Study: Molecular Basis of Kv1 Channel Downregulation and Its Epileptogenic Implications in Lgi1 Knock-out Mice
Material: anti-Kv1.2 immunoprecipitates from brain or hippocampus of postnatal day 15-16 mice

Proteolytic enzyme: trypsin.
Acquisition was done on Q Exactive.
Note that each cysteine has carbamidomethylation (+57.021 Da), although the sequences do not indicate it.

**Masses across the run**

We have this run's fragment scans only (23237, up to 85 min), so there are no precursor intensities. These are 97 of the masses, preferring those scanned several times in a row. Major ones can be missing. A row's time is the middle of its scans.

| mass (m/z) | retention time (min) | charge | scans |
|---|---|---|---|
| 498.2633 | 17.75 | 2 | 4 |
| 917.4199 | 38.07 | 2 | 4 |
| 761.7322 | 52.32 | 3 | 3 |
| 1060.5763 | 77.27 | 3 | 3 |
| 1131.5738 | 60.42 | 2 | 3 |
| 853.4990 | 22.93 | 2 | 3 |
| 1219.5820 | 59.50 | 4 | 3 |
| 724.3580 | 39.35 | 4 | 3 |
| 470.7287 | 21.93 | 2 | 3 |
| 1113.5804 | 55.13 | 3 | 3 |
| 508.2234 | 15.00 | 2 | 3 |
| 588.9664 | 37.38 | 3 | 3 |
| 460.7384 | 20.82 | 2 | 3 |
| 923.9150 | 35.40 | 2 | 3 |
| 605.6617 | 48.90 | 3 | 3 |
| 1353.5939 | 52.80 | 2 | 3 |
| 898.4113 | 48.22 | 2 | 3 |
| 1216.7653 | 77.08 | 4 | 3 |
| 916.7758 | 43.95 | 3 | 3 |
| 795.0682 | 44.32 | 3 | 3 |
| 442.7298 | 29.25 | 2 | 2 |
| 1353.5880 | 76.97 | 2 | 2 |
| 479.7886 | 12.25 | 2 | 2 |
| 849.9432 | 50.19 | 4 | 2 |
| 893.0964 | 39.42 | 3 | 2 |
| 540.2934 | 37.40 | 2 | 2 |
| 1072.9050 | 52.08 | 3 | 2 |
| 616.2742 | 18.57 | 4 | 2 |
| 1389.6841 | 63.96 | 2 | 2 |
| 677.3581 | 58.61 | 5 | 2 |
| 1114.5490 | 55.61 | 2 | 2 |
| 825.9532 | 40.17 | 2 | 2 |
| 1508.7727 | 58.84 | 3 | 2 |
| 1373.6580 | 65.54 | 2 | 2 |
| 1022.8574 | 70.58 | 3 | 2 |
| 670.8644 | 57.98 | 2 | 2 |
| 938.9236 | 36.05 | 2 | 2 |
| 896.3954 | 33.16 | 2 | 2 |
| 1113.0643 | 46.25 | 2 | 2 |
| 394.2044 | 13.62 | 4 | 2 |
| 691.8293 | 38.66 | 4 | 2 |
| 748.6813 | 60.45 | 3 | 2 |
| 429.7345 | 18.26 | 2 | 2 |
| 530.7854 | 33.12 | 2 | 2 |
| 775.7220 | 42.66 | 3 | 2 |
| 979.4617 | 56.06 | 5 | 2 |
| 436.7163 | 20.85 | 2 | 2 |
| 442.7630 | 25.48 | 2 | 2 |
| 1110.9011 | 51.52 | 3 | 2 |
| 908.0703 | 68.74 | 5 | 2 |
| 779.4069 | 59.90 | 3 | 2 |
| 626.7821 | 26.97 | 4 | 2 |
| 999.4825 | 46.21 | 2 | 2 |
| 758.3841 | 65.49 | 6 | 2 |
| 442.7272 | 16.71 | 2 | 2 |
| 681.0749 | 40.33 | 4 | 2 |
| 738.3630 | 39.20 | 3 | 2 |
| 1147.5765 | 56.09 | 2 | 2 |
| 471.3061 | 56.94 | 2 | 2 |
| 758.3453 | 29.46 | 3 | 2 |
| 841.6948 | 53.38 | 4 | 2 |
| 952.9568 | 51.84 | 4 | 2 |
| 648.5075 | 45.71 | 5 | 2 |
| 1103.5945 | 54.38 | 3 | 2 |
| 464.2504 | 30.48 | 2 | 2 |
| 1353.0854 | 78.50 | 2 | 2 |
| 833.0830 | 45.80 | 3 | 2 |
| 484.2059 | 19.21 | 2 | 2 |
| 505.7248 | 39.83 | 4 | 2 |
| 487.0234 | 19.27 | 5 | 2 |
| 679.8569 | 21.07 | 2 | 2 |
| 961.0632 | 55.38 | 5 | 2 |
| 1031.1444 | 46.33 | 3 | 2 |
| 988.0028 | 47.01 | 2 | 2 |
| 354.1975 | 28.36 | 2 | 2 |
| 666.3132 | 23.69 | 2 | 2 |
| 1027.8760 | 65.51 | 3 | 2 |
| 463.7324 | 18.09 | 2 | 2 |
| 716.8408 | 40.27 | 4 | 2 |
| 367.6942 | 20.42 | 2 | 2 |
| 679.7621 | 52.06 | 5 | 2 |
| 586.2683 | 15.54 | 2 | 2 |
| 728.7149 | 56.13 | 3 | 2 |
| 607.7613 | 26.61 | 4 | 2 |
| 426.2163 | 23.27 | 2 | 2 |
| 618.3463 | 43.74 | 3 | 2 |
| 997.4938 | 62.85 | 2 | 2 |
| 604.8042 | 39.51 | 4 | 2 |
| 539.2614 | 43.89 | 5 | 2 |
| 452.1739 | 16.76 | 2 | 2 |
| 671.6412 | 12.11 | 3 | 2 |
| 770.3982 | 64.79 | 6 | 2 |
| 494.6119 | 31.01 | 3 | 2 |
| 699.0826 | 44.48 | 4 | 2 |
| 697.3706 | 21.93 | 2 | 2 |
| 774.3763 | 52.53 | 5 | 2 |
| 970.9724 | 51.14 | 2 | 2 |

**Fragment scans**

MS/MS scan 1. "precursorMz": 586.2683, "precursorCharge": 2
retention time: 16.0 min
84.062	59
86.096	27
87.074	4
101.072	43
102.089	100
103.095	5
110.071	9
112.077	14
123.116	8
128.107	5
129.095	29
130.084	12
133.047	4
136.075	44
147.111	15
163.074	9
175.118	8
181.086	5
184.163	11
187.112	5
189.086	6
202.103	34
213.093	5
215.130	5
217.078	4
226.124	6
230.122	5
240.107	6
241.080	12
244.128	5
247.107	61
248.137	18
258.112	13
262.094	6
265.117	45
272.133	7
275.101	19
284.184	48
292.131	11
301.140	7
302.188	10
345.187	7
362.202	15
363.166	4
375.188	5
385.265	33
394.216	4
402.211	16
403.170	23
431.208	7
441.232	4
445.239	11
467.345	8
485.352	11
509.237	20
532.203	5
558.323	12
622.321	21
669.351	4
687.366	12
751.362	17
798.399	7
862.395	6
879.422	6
Top hit: EYQELM(+15.99)NTK - 0.99
Peak annotations:
84.062	59 unknown
86.096	27 immonium L/I
87.074	4 unknown
101.072	43 unknown
102.089	100 unknown
103.095	5 unknown
110.071	9 unknown
112.077	14 unknown
123.116	8 unknown
128.107	5 unknown
129.095	29 unknown
130.084	12 y1-NH3
133.047	4 unknown
136.075	44 immonium Y
147.111	15 y1
163.074	9 unknown
175.118	8 unknown
181.086	5 unknown
184.163	11 unknown
187.112	5 unknown
189.086	6 unknown
202.103	34 unknown
213.093	5 unknown
215.130	5 unknown
217.078	4 unknown
226.124	6 unknown
230.122	5 unknown
240.107	6 unknown
241.080	12 unknown
244.128	5 unknown
247.107	61 unknown
248.137	18 unknown
258.112	13 unknown
262.094	6 unknown
265.117	45 a2
272.133	7 unknown
275.101	19 b2-H2O
284.184	48 unknown
292.131	11 unknown
301.140	7 unknown
302.188	10 unknown
345.187	7 unknown
362.202	15 y3
363.166	4 unknown
375.188	5 unknown
385.265	33 unknown
394.216	4 unknown
402.211	16 unknown
403.170	23 unknown
431.208	7 y7-H2O^2
441.232	4 unknown
445.239	11 y4-CH4SO
467.345	8 unknown
485.352	11 unknown
509.237	20 y4
532.203	5 b4-H2O
558.323	12 y5-CH4SO
622.321	21 y5
669.351	4 unknown
687.366	12 y6-CH4SO
751.362	17 y6
798.399	7 unknown
862.395	6 y7-NH3
879.422	6 y7

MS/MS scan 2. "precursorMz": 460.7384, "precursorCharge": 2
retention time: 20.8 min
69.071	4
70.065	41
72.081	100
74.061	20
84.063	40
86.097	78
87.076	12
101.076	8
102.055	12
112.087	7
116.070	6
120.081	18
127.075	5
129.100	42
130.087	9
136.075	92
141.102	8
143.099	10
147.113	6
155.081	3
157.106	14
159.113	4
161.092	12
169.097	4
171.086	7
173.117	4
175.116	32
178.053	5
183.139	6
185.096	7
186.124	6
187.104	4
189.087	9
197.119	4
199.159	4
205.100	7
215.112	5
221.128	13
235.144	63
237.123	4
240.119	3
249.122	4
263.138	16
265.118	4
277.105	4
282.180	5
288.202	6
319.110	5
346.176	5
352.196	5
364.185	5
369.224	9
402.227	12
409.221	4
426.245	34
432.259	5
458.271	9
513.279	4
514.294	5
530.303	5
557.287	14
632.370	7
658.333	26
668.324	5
Top hit: VYTMGPPR - 0.99
Peak annotations:
69.071	4 unknown
70.065	41 immonium P
72.081	100 immonium V
74.061	20 immonium T
84.063	40 unknown
86.097	78 unknown
87.076	12 unknown
101.076	8 unknown
102.055	12 unknown
112.087	7 immonium R-NH3
116.070	6 unknown
120.081	18 unknown
127.075	5 unknown
129.100	42 unknown
130.087	9 unknown
136.075	92 immonium Y
141.102	8 unknown
143.099	10 unknown
147.113	6 unknown
155.081	3 internal GP
157.106	14 unknown
159.113	4 unknown
161.092	12 unknown
169.097	4 unknown
171.086	7 unknown
173.117	4 unknown
175.116	32 y1
178.053	5 unknown
183.139	6 unknown
185.096	7 unknown
186.124	6 unknown
187.104	4 unknown
189.087	9 unknown
197.119	4 unknown
199.159	4 unknown
205.100	7 unknown
215.112	5 unknown
221.128	13 unknown
235.144	63 a2
237.123	4 internal YT-CO
240.119	3 unknown
249.122	4 unknown
263.138	16 b2
265.118	4 internal YT
277.105	4 unknown
282.180	5 unknown
288.202	6 unknown
319.110	5 unknown
346.176	5 b3-H2O
352.196	5 y3-NH3
364.185	5 b3
369.224	9 y3
402.227	12 unknown
409.221	4 y4-NH3
426.245	34 y4
432.259	5 unknown
458.271	9 unknown
513.279	4 unknown
514.294	5 unknown
530.303	5 unknown
557.287	14 y5
632.370	7 unknown
658.333	26 y6
668.324	5 unknown

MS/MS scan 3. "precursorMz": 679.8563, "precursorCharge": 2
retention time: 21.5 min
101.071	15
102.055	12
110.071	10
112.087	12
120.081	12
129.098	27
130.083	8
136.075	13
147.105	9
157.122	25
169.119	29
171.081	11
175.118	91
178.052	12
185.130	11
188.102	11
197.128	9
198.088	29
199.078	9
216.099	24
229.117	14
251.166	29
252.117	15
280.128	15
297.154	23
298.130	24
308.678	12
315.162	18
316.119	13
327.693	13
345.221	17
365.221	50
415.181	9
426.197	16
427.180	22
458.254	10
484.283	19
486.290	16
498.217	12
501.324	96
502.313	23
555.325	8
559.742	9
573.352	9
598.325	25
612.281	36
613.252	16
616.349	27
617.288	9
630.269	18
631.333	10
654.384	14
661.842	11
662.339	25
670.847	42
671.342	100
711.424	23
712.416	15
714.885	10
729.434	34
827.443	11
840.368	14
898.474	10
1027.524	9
Top hit: QSVEADIN(+0.98)GLRR - 0.99
Peak annotations:
101.071	15 a1
102.055	12 immonium E
110.071	10 unknown
112.087	12 immonium R-NH3
120.081	12 unknown
129.098	27 unknown
130.083	8 unknown
136.075	13 unknown
147.105	9 unknown
157.122	25 unknown
169.119	29 unknown
171.081	11 unknown
175.118	91 y1
178.052	12 unknown
185.130	11 unknown
188.102	11 a2
197.128	9 unknown
198.088	29 b2-H2O
199.078	9 unknown
216.099	24 b2
229.117	14 internal VE
251.166	29 unknown
252.117	15 unknown
280.128	15 unknown
297.154	23 b3-H2O
298.130	24 unknown
308.678	12 unknown
315.162	18 b3
316.119	13 unknown
327.693	13 unknown
345.221	17 unknown
365.221	50 y6^2
415.181	9 internal VEAD
426.197	16 b4-H2O
427.180	22 b4-NH3
458.254	10 y8^2
484.283	19 unknown
486.290	16 unknown
498.217	12 b5-NH3
501.324	96 y4
502.313	23 unknown
555.325	8 unknown
559.742	9 unknown
573.352	9 unknown
598.325	25 unknown
612.281	36 unknown
613.252	16 unknown
616.349	27 y5
617.288	9 unknown
630.269	18 b6
631.333	10 unknown
654.384	14 unknown
661.842	11 unknown
662.339	25 unknown
670.847	42 prec-H2O^2
671.342	100 prec-NH3^2
711.424	23 unknown
712.416	15 unknown
714.885	10 unknown
729.434	34 y6
827.443	11 y7-NH3
840.368	14 b8-H2O
898.474	10 y8-NH3
1027.524	9 unknown

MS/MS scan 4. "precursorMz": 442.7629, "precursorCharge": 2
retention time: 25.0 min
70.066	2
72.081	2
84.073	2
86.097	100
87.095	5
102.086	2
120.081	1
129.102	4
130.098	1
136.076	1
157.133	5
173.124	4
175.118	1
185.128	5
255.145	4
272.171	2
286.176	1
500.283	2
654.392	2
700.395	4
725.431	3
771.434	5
Top hit: AITVDPIR - 0.75 or AITVDIPR - 0.10
The order of two neighbouring residues is in doubt.
Peak annotations (top candidate):
70.066	2 immonium P
72.081	2 immonium V
84.073	2 unknown
86.097	100 immonium L/I
87.095	5 unknown
102.086	2 unknown
120.081	1 unknown
129.102	4 unknown
130.098	1 unknown
136.076	1 unknown
157.133	5 a2
173.124	4 unknown
175.118	1 y1
185.128	5 b2
255.145	4 unknown
272.171	2 unknown
286.176	1 b3
500.283	2 y4
654.392	2 unknown
700.395	4 y6
725.431	3 unknown
771.434	5 unknown

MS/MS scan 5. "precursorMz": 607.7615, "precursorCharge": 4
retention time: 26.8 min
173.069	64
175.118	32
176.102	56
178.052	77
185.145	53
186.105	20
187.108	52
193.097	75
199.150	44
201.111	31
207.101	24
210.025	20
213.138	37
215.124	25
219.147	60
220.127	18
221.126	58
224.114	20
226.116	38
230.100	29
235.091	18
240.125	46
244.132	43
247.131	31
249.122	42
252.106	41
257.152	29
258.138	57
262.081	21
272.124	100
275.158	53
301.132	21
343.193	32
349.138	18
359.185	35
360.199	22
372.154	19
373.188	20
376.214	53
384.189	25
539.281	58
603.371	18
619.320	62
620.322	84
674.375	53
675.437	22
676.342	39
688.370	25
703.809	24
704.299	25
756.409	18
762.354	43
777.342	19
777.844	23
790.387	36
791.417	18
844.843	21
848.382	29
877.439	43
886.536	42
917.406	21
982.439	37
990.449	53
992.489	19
Top hit: GDVFTCSVM(+15.99)HEALHNHYTQK with a potassium ion in place of a proton (+37.956 Da); the site is not settled - 0.40
Peak annotations:
173.069	64 unknown
175.118	32 unknown
176.102	56 unknown
178.052	77 unknown
185.145	53 unknown
186.105	20 unknown
187.108	52 unknown
193.097	75 unknown
199.150	44 unknown
201.111	31 unknown
207.101	24 unknown
210.025	20 unknown
213.138	37 unknown
215.124	25 unknown
219.147	60 unknown
220.127	18 unknown
221.126	58 unknown
224.114	20 unknown
226.116	38 y5^3
230.100	29 unknown
235.091	18 unknown
240.125	46 unknown
244.132	43 a3
247.131	31 unknown
249.122	42 unknown
252.106	41 unknown
257.152	29 unknown
258.138	57 unknown
262.081	21 unknown
272.124	100 b3
275.158	53 unknown
301.132	21 unknown
343.193	32 unknown
349.138	18 unknown
359.185	35 unknown
360.199	22 unknown
372.154	19 unknown
373.188	20 unknown
376.214	53 y3
384.189	25 unknown
539.281	58 y4
603.371	18 unknown
619.320	62 unknown
620.322	84 unknown
674.375	53 unknown
675.437	22 unknown
676.342	39 y5
688.370	25 unknown
703.809	24 unknown
704.299	25 unknown
756.409	18 unknown
762.354	43 unknown
777.342	19 unknown
777.844	23 unknown
790.387	36 y6
791.417	18 unknown
844.843	21 unknown
848.382	29 unknown
877.439	43 unknown
886.536	42 unknown
917.406	21 unknown
982.439	37 unknown
990.449	53 unknown
992.489	19 unknown

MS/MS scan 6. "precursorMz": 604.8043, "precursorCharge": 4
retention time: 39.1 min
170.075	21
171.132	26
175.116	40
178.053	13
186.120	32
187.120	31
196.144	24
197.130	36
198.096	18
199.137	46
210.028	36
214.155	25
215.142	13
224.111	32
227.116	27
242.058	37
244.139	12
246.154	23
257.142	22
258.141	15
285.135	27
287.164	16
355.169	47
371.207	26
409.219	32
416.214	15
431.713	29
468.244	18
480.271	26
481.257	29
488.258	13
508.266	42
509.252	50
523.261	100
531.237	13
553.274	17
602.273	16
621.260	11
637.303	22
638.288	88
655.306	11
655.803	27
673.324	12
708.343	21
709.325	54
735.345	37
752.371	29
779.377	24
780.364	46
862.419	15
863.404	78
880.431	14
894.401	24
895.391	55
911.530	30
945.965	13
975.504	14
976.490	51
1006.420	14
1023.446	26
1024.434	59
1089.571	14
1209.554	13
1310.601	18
Top hit: QLFHPEQLITGKEDAAN(+0.98)NYAR - 0.98
Peak annotations:
170.075	21 unknown
171.132	26 unknown
175.116	40 y1
178.053	13 unknown
186.120	32 unknown
187.120	31 unknown
196.144	24 unknown
197.130	36 unknown
198.096	18 unknown
199.137	46 unknown
210.028	36 unknown
214.155	25 a2
215.142	13 unknown
224.111	32 unknown
227.116	27 unknown
242.058	37 unknown
244.139	12 unknown
246.154	23 y2
257.142	22 internal FH-CO
258.141	15 unknown
285.135	27 internal FH
287.164	16 unknown
355.169	47 y6^2
371.207	26 b3-H2O
409.219	32 y3
416.214	15 internal TGKE
431.713	29 b7-H2O^2
468.244	18 internal PEQL
480.271	26 unknown
481.257	29 unknown
488.258	13 b8-H2O^2
508.266	42 b4-H2O
509.252	50 b4-NH3
523.261	100 y4
531.237	13 unknown
553.274	17 unknown
602.273	16 unknown
621.260	11 y5-NH3
637.303	22 unknown
638.288	88 y5
655.306	11 unknown
655.803	27 y12^2
673.324	12 unknown
708.343	21 unknown
709.325	54 y6
735.345	37 b6-NH3
752.371	29 b6
779.377	24 unknown
780.364	46 y7
862.419	15 b7-H2O
863.404	78 b7-NH3
880.431	14 b7
894.401	24 unknown
895.391	55 y8
911.530	30 unknown
945.965	13 y17^2
975.504	14 b8-H2O
976.490	51 b8-NH3
1006.420	14 y9-H2O
1023.446	26 unknown
1024.434	59 y9
1089.571	14 b9-NH3
1209.554	13 y11
1310.601	18 y12

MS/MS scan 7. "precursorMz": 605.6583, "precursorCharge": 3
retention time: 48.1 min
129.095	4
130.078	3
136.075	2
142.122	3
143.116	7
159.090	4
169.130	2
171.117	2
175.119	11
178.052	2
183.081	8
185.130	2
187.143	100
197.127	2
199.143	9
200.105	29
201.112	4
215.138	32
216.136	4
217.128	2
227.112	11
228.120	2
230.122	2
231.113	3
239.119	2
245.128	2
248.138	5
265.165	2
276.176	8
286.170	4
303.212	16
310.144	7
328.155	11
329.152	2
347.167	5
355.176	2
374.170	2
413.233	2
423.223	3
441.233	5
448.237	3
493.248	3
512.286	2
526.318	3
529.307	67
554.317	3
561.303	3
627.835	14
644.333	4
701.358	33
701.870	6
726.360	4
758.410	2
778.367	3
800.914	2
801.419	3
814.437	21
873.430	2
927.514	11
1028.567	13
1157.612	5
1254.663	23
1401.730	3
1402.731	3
Top hit: TLAQFPETLLGDPEKR - 0.99
Peak annotations:
129.095	4 unknown
130.078	3 unknown
136.075	2 unknown
142.122	3 unknown
143.116	7 unknown
159.090	4 unknown
169.130	2 unknown
171.117	2 unknown
175.119	11 y1
178.052	2 unknown
183.081	8 unknown
185.130	2 unknown
187.143	100 a2
197.127	2 b2-H2O
199.143	9 unknown
200.105	29 unknown
201.112	4 unknown
215.138	32 b2
216.136	4 unknown
217.128	2 unknown
227.112	11 unknown
228.120	2 unknown
230.122	2 unknown
231.113	3 unknown
239.119	2 unknown
245.128	2 internal FP
248.138	5 unknown
265.165	2 unknown
276.176	8 unknown
286.170	4 unknown
303.212	16 y2
310.144	7 unknown
328.155	11 unknown
329.152	2 unknown
347.167	5 internal AQF
355.176	2 unknown
374.170	2 internal FPE
413.233	2 unknown
423.223	3 unknown
441.233	5 internal PETL
448.237	3 unknown
493.248	3 unknown
512.286	2 unknown
526.318	3 unknown
529.307	67 y4
554.317	3 internal PETLL
561.303	3 b5
627.835	14 y11^2
644.333	4 y5
701.358	33 y6
701.870	6 unknown
726.360	4 unknown
758.410	2 unknown
778.367	3 unknown
800.914	2 y14^2
801.419	3 y14^2 isotope
814.437	21 y7
873.430	2 unknown
927.514	11 y8
1028.567	13 y9
1157.612	5 y10
1254.663	23 y11
1401.730	3 y12
1402.731	3 y12 isotope

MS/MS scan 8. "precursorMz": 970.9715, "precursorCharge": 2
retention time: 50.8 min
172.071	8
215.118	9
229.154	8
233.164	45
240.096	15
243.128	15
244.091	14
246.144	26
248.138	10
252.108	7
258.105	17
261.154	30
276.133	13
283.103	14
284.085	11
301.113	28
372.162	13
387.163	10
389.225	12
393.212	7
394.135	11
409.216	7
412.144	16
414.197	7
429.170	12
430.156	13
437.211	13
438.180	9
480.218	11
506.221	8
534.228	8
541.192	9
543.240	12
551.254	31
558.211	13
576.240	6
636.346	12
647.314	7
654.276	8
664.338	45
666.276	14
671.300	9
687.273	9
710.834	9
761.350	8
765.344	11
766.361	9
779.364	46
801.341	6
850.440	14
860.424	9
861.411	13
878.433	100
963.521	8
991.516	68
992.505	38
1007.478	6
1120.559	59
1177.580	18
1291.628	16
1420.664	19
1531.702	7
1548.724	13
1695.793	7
Top hit: LGEHNIDVLEGNEQFIN - 0.99
Peak annotations:
172.071	8 internal GN
215.118	9 unknown
229.154	8 unknown
233.164	45 unknown
240.096	15 internal EQ-H2O
243.128	15 unknown
244.091	14 internal NE
246.144	26 y2
248.138	10 internal QF-CO
252.108	7 internal HN
258.105	17 internal EQ
261.154	30 unknown
276.133	13 internal QF
283.103	14 internal EGN-H2O
284.085	11 unknown
301.113	28 internal EGN
372.162	13 unknown
387.163	10 unknown
389.225	12 unknown
393.212	7 y3
394.135	11 unknown
409.216	7 a4
412.144	16 unknown
414.197	7 internal LEGN
429.170	12 internal GNEQ
430.156	13 internal EGNE
437.211	13 b4
438.180	9 unknown
480.218	11 internal HNID
506.221	8 unknown
534.228	8 b5-NH3
541.192	9 unknown
543.240	12 unknown
551.254	31 b5
558.211	13 unknown
576.240	6 unknown
636.346	12 a6
647.314	7 b6-NH3
654.276	8 unknown
664.338	45 b6
666.276	14 unknown
671.300	9 unknown
687.273	9 unknown
710.834	9 b13^2
761.350	8 b7-H2O
765.344	11 unknown
766.361	9 unknown
779.364	46 b7
801.341	6 unknown
850.440	14 a8
860.424	9 b8-H2O
861.411	13 b8-NH3
878.433	100 b8
963.521	8 a9
991.516	68 b9
992.505	38 unknown
1007.478	6 unknown
1120.559	59 b10
1177.580	18 b11
1291.628	16 b12
1420.664	19 b13
1531.702	7 b14-NH3
1548.724	13 b14
1695.793	7 b15

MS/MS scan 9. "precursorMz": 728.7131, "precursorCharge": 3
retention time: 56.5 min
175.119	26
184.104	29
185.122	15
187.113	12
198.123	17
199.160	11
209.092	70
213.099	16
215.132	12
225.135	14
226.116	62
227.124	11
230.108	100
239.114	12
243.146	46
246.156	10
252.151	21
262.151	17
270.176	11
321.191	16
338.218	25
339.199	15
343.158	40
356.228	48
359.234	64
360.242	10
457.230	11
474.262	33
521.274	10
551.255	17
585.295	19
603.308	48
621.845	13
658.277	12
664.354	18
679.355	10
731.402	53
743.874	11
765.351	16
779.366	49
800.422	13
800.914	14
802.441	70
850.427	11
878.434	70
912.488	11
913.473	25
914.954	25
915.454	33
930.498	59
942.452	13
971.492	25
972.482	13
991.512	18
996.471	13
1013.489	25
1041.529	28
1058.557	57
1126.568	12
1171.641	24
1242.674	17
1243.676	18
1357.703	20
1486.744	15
Top hit: NKLNDLEDALQQAKEDLAR - 0.99
Peak annotations:
175.119	26 y1
184.104	29 unknown
185.122	15 unknown
187.113	12 unknown
198.123	17 unknown
199.160	11 unknown
209.092	70 unknown
213.099	16 unknown
215.132	12 unknown
225.135	14 b2-H2O
226.116	62 b2-NH3
227.124	11 b4-NH3^2
230.108	100 unknown
239.114	12 unknown
243.146	46 b2
246.156	10 y2
252.151	21 unknown
262.151	17 unknown
270.176	11 unknown
321.191	16 unknown
338.218	25 b3-H2O
339.199	15 b3-NH3
343.158	40 internal LND
356.228	48 b3
359.234	64 unknown
360.242	10 unknown
457.230	11 unknown
474.262	33 y4
521.274	10 y9-NH3^2
551.255	17 unknown
585.295	19 b5
603.308	48 y5
621.845	13 y11^2
658.277	12 unknown
664.354	18 unknown
679.355	10 y12^2
731.402	53 y6
743.874	11 y13^2
765.351	16 unknown
779.366	49 unknown
800.422	13 y14^2
800.914	14 unknown
802.441	70 y7
850.427	11 unknown
878.434	70 unknown
912.488	11 y8-H2O
913.473	25 y8-NH3
914.954	25 y16^2
915.454	33 y16^2 isotope
930.498	59 y8
942.452	13 b8
971.492	25 y17^2
972.482	13 unknown
991.512	18 unknown
996.471	13 unknown
1013.489	25 b9
1041.529	28 y9-NH3
1058.557	57 y9
1126.568	12 b10
1171.641	24 y10
1242.674	17 y11
1243.676	18 y11 isotope
1357.703	20 y12
1486.744	15 y13

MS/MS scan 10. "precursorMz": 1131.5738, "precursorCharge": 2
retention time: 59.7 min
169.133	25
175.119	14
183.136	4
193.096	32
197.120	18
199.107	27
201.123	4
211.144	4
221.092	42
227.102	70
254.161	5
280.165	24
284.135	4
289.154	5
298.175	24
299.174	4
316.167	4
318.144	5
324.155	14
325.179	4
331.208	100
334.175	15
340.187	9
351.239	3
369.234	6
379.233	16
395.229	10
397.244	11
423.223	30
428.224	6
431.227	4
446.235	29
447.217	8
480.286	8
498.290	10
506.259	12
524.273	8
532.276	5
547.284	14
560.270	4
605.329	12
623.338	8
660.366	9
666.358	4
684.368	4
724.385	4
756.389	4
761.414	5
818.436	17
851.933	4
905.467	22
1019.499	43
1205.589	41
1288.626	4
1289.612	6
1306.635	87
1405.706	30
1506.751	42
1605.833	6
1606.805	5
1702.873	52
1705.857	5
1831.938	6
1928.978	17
Top hit: GYLPEPVTVTWNSGTLTN(+0.98)GVR - 0.99
Peak annotations:
169.133	25 unknown
175.119	14 y1
183.136	4 unknown
193.096	32 a2
197.120	18 unknown
199.107	27 internal PE-CO
201.123	4 internal VT
211.144	4 internal LP
221.092	42 b2
227.102	70 internal PE
254.161	5 unknown
280.165	24 internal PVT-H2O
284.135	4 unknown
289.154	5 unknown
298.175	24 internal PVT
299.174	4 unknown
316.167	4 b3-H2O
318.144	5 unknown
324.155	14 internal PEP
325.179	4 unknown
331.208	100 y3
334.175	15 b3
340.187	9 internal LPE
351.239	3 unknown
369.234	6 unknown
379.233	16 unknown
395.229	10 unknown
397.244	11 internal PVTV
423.223	30 internal PEPV
428.224	6 y4-H2O
431.227	4 b4
446.235	29 y4
447.217	8 unknown
480.286	8 unknown
498.290	10 internal PVTVT
506.259	12 unknown
524.273	8 internal PEPVT
532.276	5 a5
547.284	14 y5
560.270	4 b5
605.329	12 unknown
623.338	8 internal PEPVTV
660.366	9 y6
666.358	4 unknown
684.368	4 internal PVTVTW
724.385	4 unknown
756.389	4 b7
761.414	5 y7
818.436	17 y8
851.933	4 y16^2
905.467	22 y9
1019.499	43 unknown
1205.589	41 y11
1288.626	4 y12-H2O
1289.612	6 y12-NH3
1306.635	87 y12
1405.706	30 y13
1506.751	42 y14
1605.833	6 y15
1606.805	5 unknown
1702.873	52 y16
1705.857	5 unknown
1831.938	6 unknown
1928.978	17 y18

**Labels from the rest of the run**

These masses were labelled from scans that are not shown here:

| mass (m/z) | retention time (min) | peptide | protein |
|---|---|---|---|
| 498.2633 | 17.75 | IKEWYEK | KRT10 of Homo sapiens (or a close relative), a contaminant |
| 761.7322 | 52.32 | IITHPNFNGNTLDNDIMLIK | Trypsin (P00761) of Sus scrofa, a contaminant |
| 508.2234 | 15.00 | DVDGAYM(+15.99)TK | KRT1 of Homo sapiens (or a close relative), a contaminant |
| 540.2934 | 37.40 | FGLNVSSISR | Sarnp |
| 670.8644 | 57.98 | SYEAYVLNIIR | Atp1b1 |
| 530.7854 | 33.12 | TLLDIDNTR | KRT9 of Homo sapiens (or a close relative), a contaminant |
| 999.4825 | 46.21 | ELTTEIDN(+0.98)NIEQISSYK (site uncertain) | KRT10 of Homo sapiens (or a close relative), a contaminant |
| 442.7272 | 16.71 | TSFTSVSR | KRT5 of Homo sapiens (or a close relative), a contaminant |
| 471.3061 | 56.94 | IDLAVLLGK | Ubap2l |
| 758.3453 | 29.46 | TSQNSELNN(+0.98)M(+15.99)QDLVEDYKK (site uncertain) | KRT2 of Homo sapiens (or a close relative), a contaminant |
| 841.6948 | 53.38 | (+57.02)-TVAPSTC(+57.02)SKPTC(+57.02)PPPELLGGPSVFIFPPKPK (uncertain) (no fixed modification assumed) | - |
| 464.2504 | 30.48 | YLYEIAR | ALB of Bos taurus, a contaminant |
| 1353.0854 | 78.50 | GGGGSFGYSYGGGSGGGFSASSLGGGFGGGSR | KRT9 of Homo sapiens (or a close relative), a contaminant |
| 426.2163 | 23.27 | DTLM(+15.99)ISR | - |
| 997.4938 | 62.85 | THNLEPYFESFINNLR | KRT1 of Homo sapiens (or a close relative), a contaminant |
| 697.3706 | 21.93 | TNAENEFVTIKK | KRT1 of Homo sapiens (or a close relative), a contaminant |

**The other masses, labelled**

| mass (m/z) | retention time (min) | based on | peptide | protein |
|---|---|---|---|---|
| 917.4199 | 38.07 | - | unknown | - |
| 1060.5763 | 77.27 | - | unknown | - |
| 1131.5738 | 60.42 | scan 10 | GYLPEPVTVTWNSGTLTN(+0.98)GVR | - |
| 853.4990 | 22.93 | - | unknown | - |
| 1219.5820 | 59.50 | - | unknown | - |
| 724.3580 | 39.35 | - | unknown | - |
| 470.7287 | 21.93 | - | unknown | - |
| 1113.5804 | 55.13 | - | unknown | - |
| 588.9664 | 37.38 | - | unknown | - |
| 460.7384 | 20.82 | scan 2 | VYTMGPPR | - |
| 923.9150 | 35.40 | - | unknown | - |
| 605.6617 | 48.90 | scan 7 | TLAQFPETLLGDPEKR | Kcna4 |
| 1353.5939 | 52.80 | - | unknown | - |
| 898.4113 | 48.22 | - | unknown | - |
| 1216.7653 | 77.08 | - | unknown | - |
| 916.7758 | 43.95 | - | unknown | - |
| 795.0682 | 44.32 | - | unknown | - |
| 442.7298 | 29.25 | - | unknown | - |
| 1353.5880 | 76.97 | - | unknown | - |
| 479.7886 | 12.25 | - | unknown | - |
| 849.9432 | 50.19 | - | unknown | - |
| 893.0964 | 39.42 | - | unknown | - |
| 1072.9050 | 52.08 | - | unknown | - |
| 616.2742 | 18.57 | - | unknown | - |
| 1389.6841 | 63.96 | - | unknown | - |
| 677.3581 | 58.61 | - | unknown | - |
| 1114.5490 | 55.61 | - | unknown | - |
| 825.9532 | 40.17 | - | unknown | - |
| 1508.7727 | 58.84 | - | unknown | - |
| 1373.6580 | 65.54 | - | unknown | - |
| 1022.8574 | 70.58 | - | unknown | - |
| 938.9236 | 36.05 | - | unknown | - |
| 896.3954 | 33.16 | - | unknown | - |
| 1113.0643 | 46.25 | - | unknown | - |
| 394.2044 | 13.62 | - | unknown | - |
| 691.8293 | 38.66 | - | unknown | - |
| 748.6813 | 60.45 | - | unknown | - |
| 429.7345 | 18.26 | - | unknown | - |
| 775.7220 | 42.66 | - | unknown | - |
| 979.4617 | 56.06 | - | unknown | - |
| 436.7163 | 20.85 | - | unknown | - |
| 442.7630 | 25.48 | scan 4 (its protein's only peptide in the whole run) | AITVDPIR (uncertain) | Nid2, if the peptide is right (rests on one peptide) |
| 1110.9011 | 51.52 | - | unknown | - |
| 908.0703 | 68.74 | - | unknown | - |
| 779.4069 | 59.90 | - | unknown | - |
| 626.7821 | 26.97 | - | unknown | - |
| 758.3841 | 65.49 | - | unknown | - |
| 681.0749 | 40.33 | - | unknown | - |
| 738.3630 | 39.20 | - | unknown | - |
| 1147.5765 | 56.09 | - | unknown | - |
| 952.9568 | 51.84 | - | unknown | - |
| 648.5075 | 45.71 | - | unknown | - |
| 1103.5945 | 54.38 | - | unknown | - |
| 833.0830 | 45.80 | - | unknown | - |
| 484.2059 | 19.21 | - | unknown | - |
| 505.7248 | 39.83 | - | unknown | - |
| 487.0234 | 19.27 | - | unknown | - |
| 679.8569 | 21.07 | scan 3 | QSVEADIN(+0.98)GLRR | KRT10 of Homo sapiens (or a close relative), a contaminant |
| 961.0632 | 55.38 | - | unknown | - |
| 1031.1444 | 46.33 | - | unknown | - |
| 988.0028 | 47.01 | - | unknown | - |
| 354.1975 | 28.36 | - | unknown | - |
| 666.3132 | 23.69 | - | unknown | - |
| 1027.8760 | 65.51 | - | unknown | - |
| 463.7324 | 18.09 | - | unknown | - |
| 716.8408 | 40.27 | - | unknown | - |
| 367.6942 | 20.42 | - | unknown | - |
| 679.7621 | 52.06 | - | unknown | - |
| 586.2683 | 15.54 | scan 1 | EYQELM(+15.99)NTK | KRT5 of Homo sapiens (or a close relative), a contaminant |
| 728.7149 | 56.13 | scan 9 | NKLNDLEDALQQAKEDLAR | KRT1 of Homo sapiens (or a close relative), a contaminant |
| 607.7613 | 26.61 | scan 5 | GDVFTCSVM(+15.99)HEALHNHYTQK with a potassium ion in place of a proton (+37.956 Da); the site is not settled (only a guess) | - |
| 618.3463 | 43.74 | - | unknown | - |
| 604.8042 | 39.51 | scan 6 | QLFHPEQLITGKEDAAN(+0.98)NYAR | Tuba1a (or a close relative) |
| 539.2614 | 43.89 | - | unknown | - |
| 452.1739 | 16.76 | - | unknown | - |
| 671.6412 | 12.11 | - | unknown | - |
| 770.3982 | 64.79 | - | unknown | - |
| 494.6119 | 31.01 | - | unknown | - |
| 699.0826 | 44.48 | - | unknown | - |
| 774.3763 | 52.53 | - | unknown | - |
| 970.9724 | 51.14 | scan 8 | LGEHNIDVLEGNEQFIN | Trypsin (P00761) of Sus scrofa, a contaminant |

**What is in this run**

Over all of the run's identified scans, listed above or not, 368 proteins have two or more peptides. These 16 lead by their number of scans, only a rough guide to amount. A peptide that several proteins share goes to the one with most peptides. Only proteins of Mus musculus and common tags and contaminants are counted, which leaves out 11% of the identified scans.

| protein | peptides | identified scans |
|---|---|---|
| Keratin, type II cytoskeletal 1 (KRT1, P04264, Homo sapiens), a common contaminant | 71 | 367 |
| Trypsin (P00761, Sus scrofa), a common contaminant | 22 | 234 |
| Keratin, type I cytoskeletal 10 (KRT10, P13645, Homo sapiens), a common contaminant | 50 | 182 |
| Keratin, type I cytoskeletal 9 (KRT9, P35527, Homo sapiens), a common contaminant | 45 | 154 |
| Keratin, type II cytoskeletal 2 epidermal (KRT2, P35908, Homo sapiens), a common contaminant | 56 | 151 |
| Albumin (ALB, P02769, Bos taurus), a common contaminant | 51 | 109 |
| Tubulin alpha-1A chain (Tuba1a, P68369) (or a close relative) | 24 | 83 |
| Tubulin beta-2A chain (Tubb2a, Q7TMM9) | 28 | 75 |
| Keratin, type I cytoskeletal 14 (KRT14, P02533, Homo sapiens), a common contaminant | 37 | 68 |
| Voltage-gated potassium channel subunit beta-2 (Kcnab2, P62482) | 25 | 54 |
| Spectrin alpha chain, non-erythrocytic 1 (Sptan1, P16546) | 37 | 46 |
| Keratin, type II cytoskeletal 6A (KRT6A, P02538, Homo sapiens), a common contaminant | 26 | 46 |
| Potassium voltage-gated channel subfamily A member 4 (Kcna4, Q61423) | 19 | 42 |
| Immunoglobulin G-binding protein A (spa, P38507, Staphylococcus aureus), a common contaminant | 21 | 40 |
| Keratin, type II cytoskeletal 5 (KRT5, P13647, Homo sapiens), a common contaminant | 25 | 39 |
| EPM2A-interacting protein 1 (Epm2aip1, Q8VEH5) | 23 | 39 |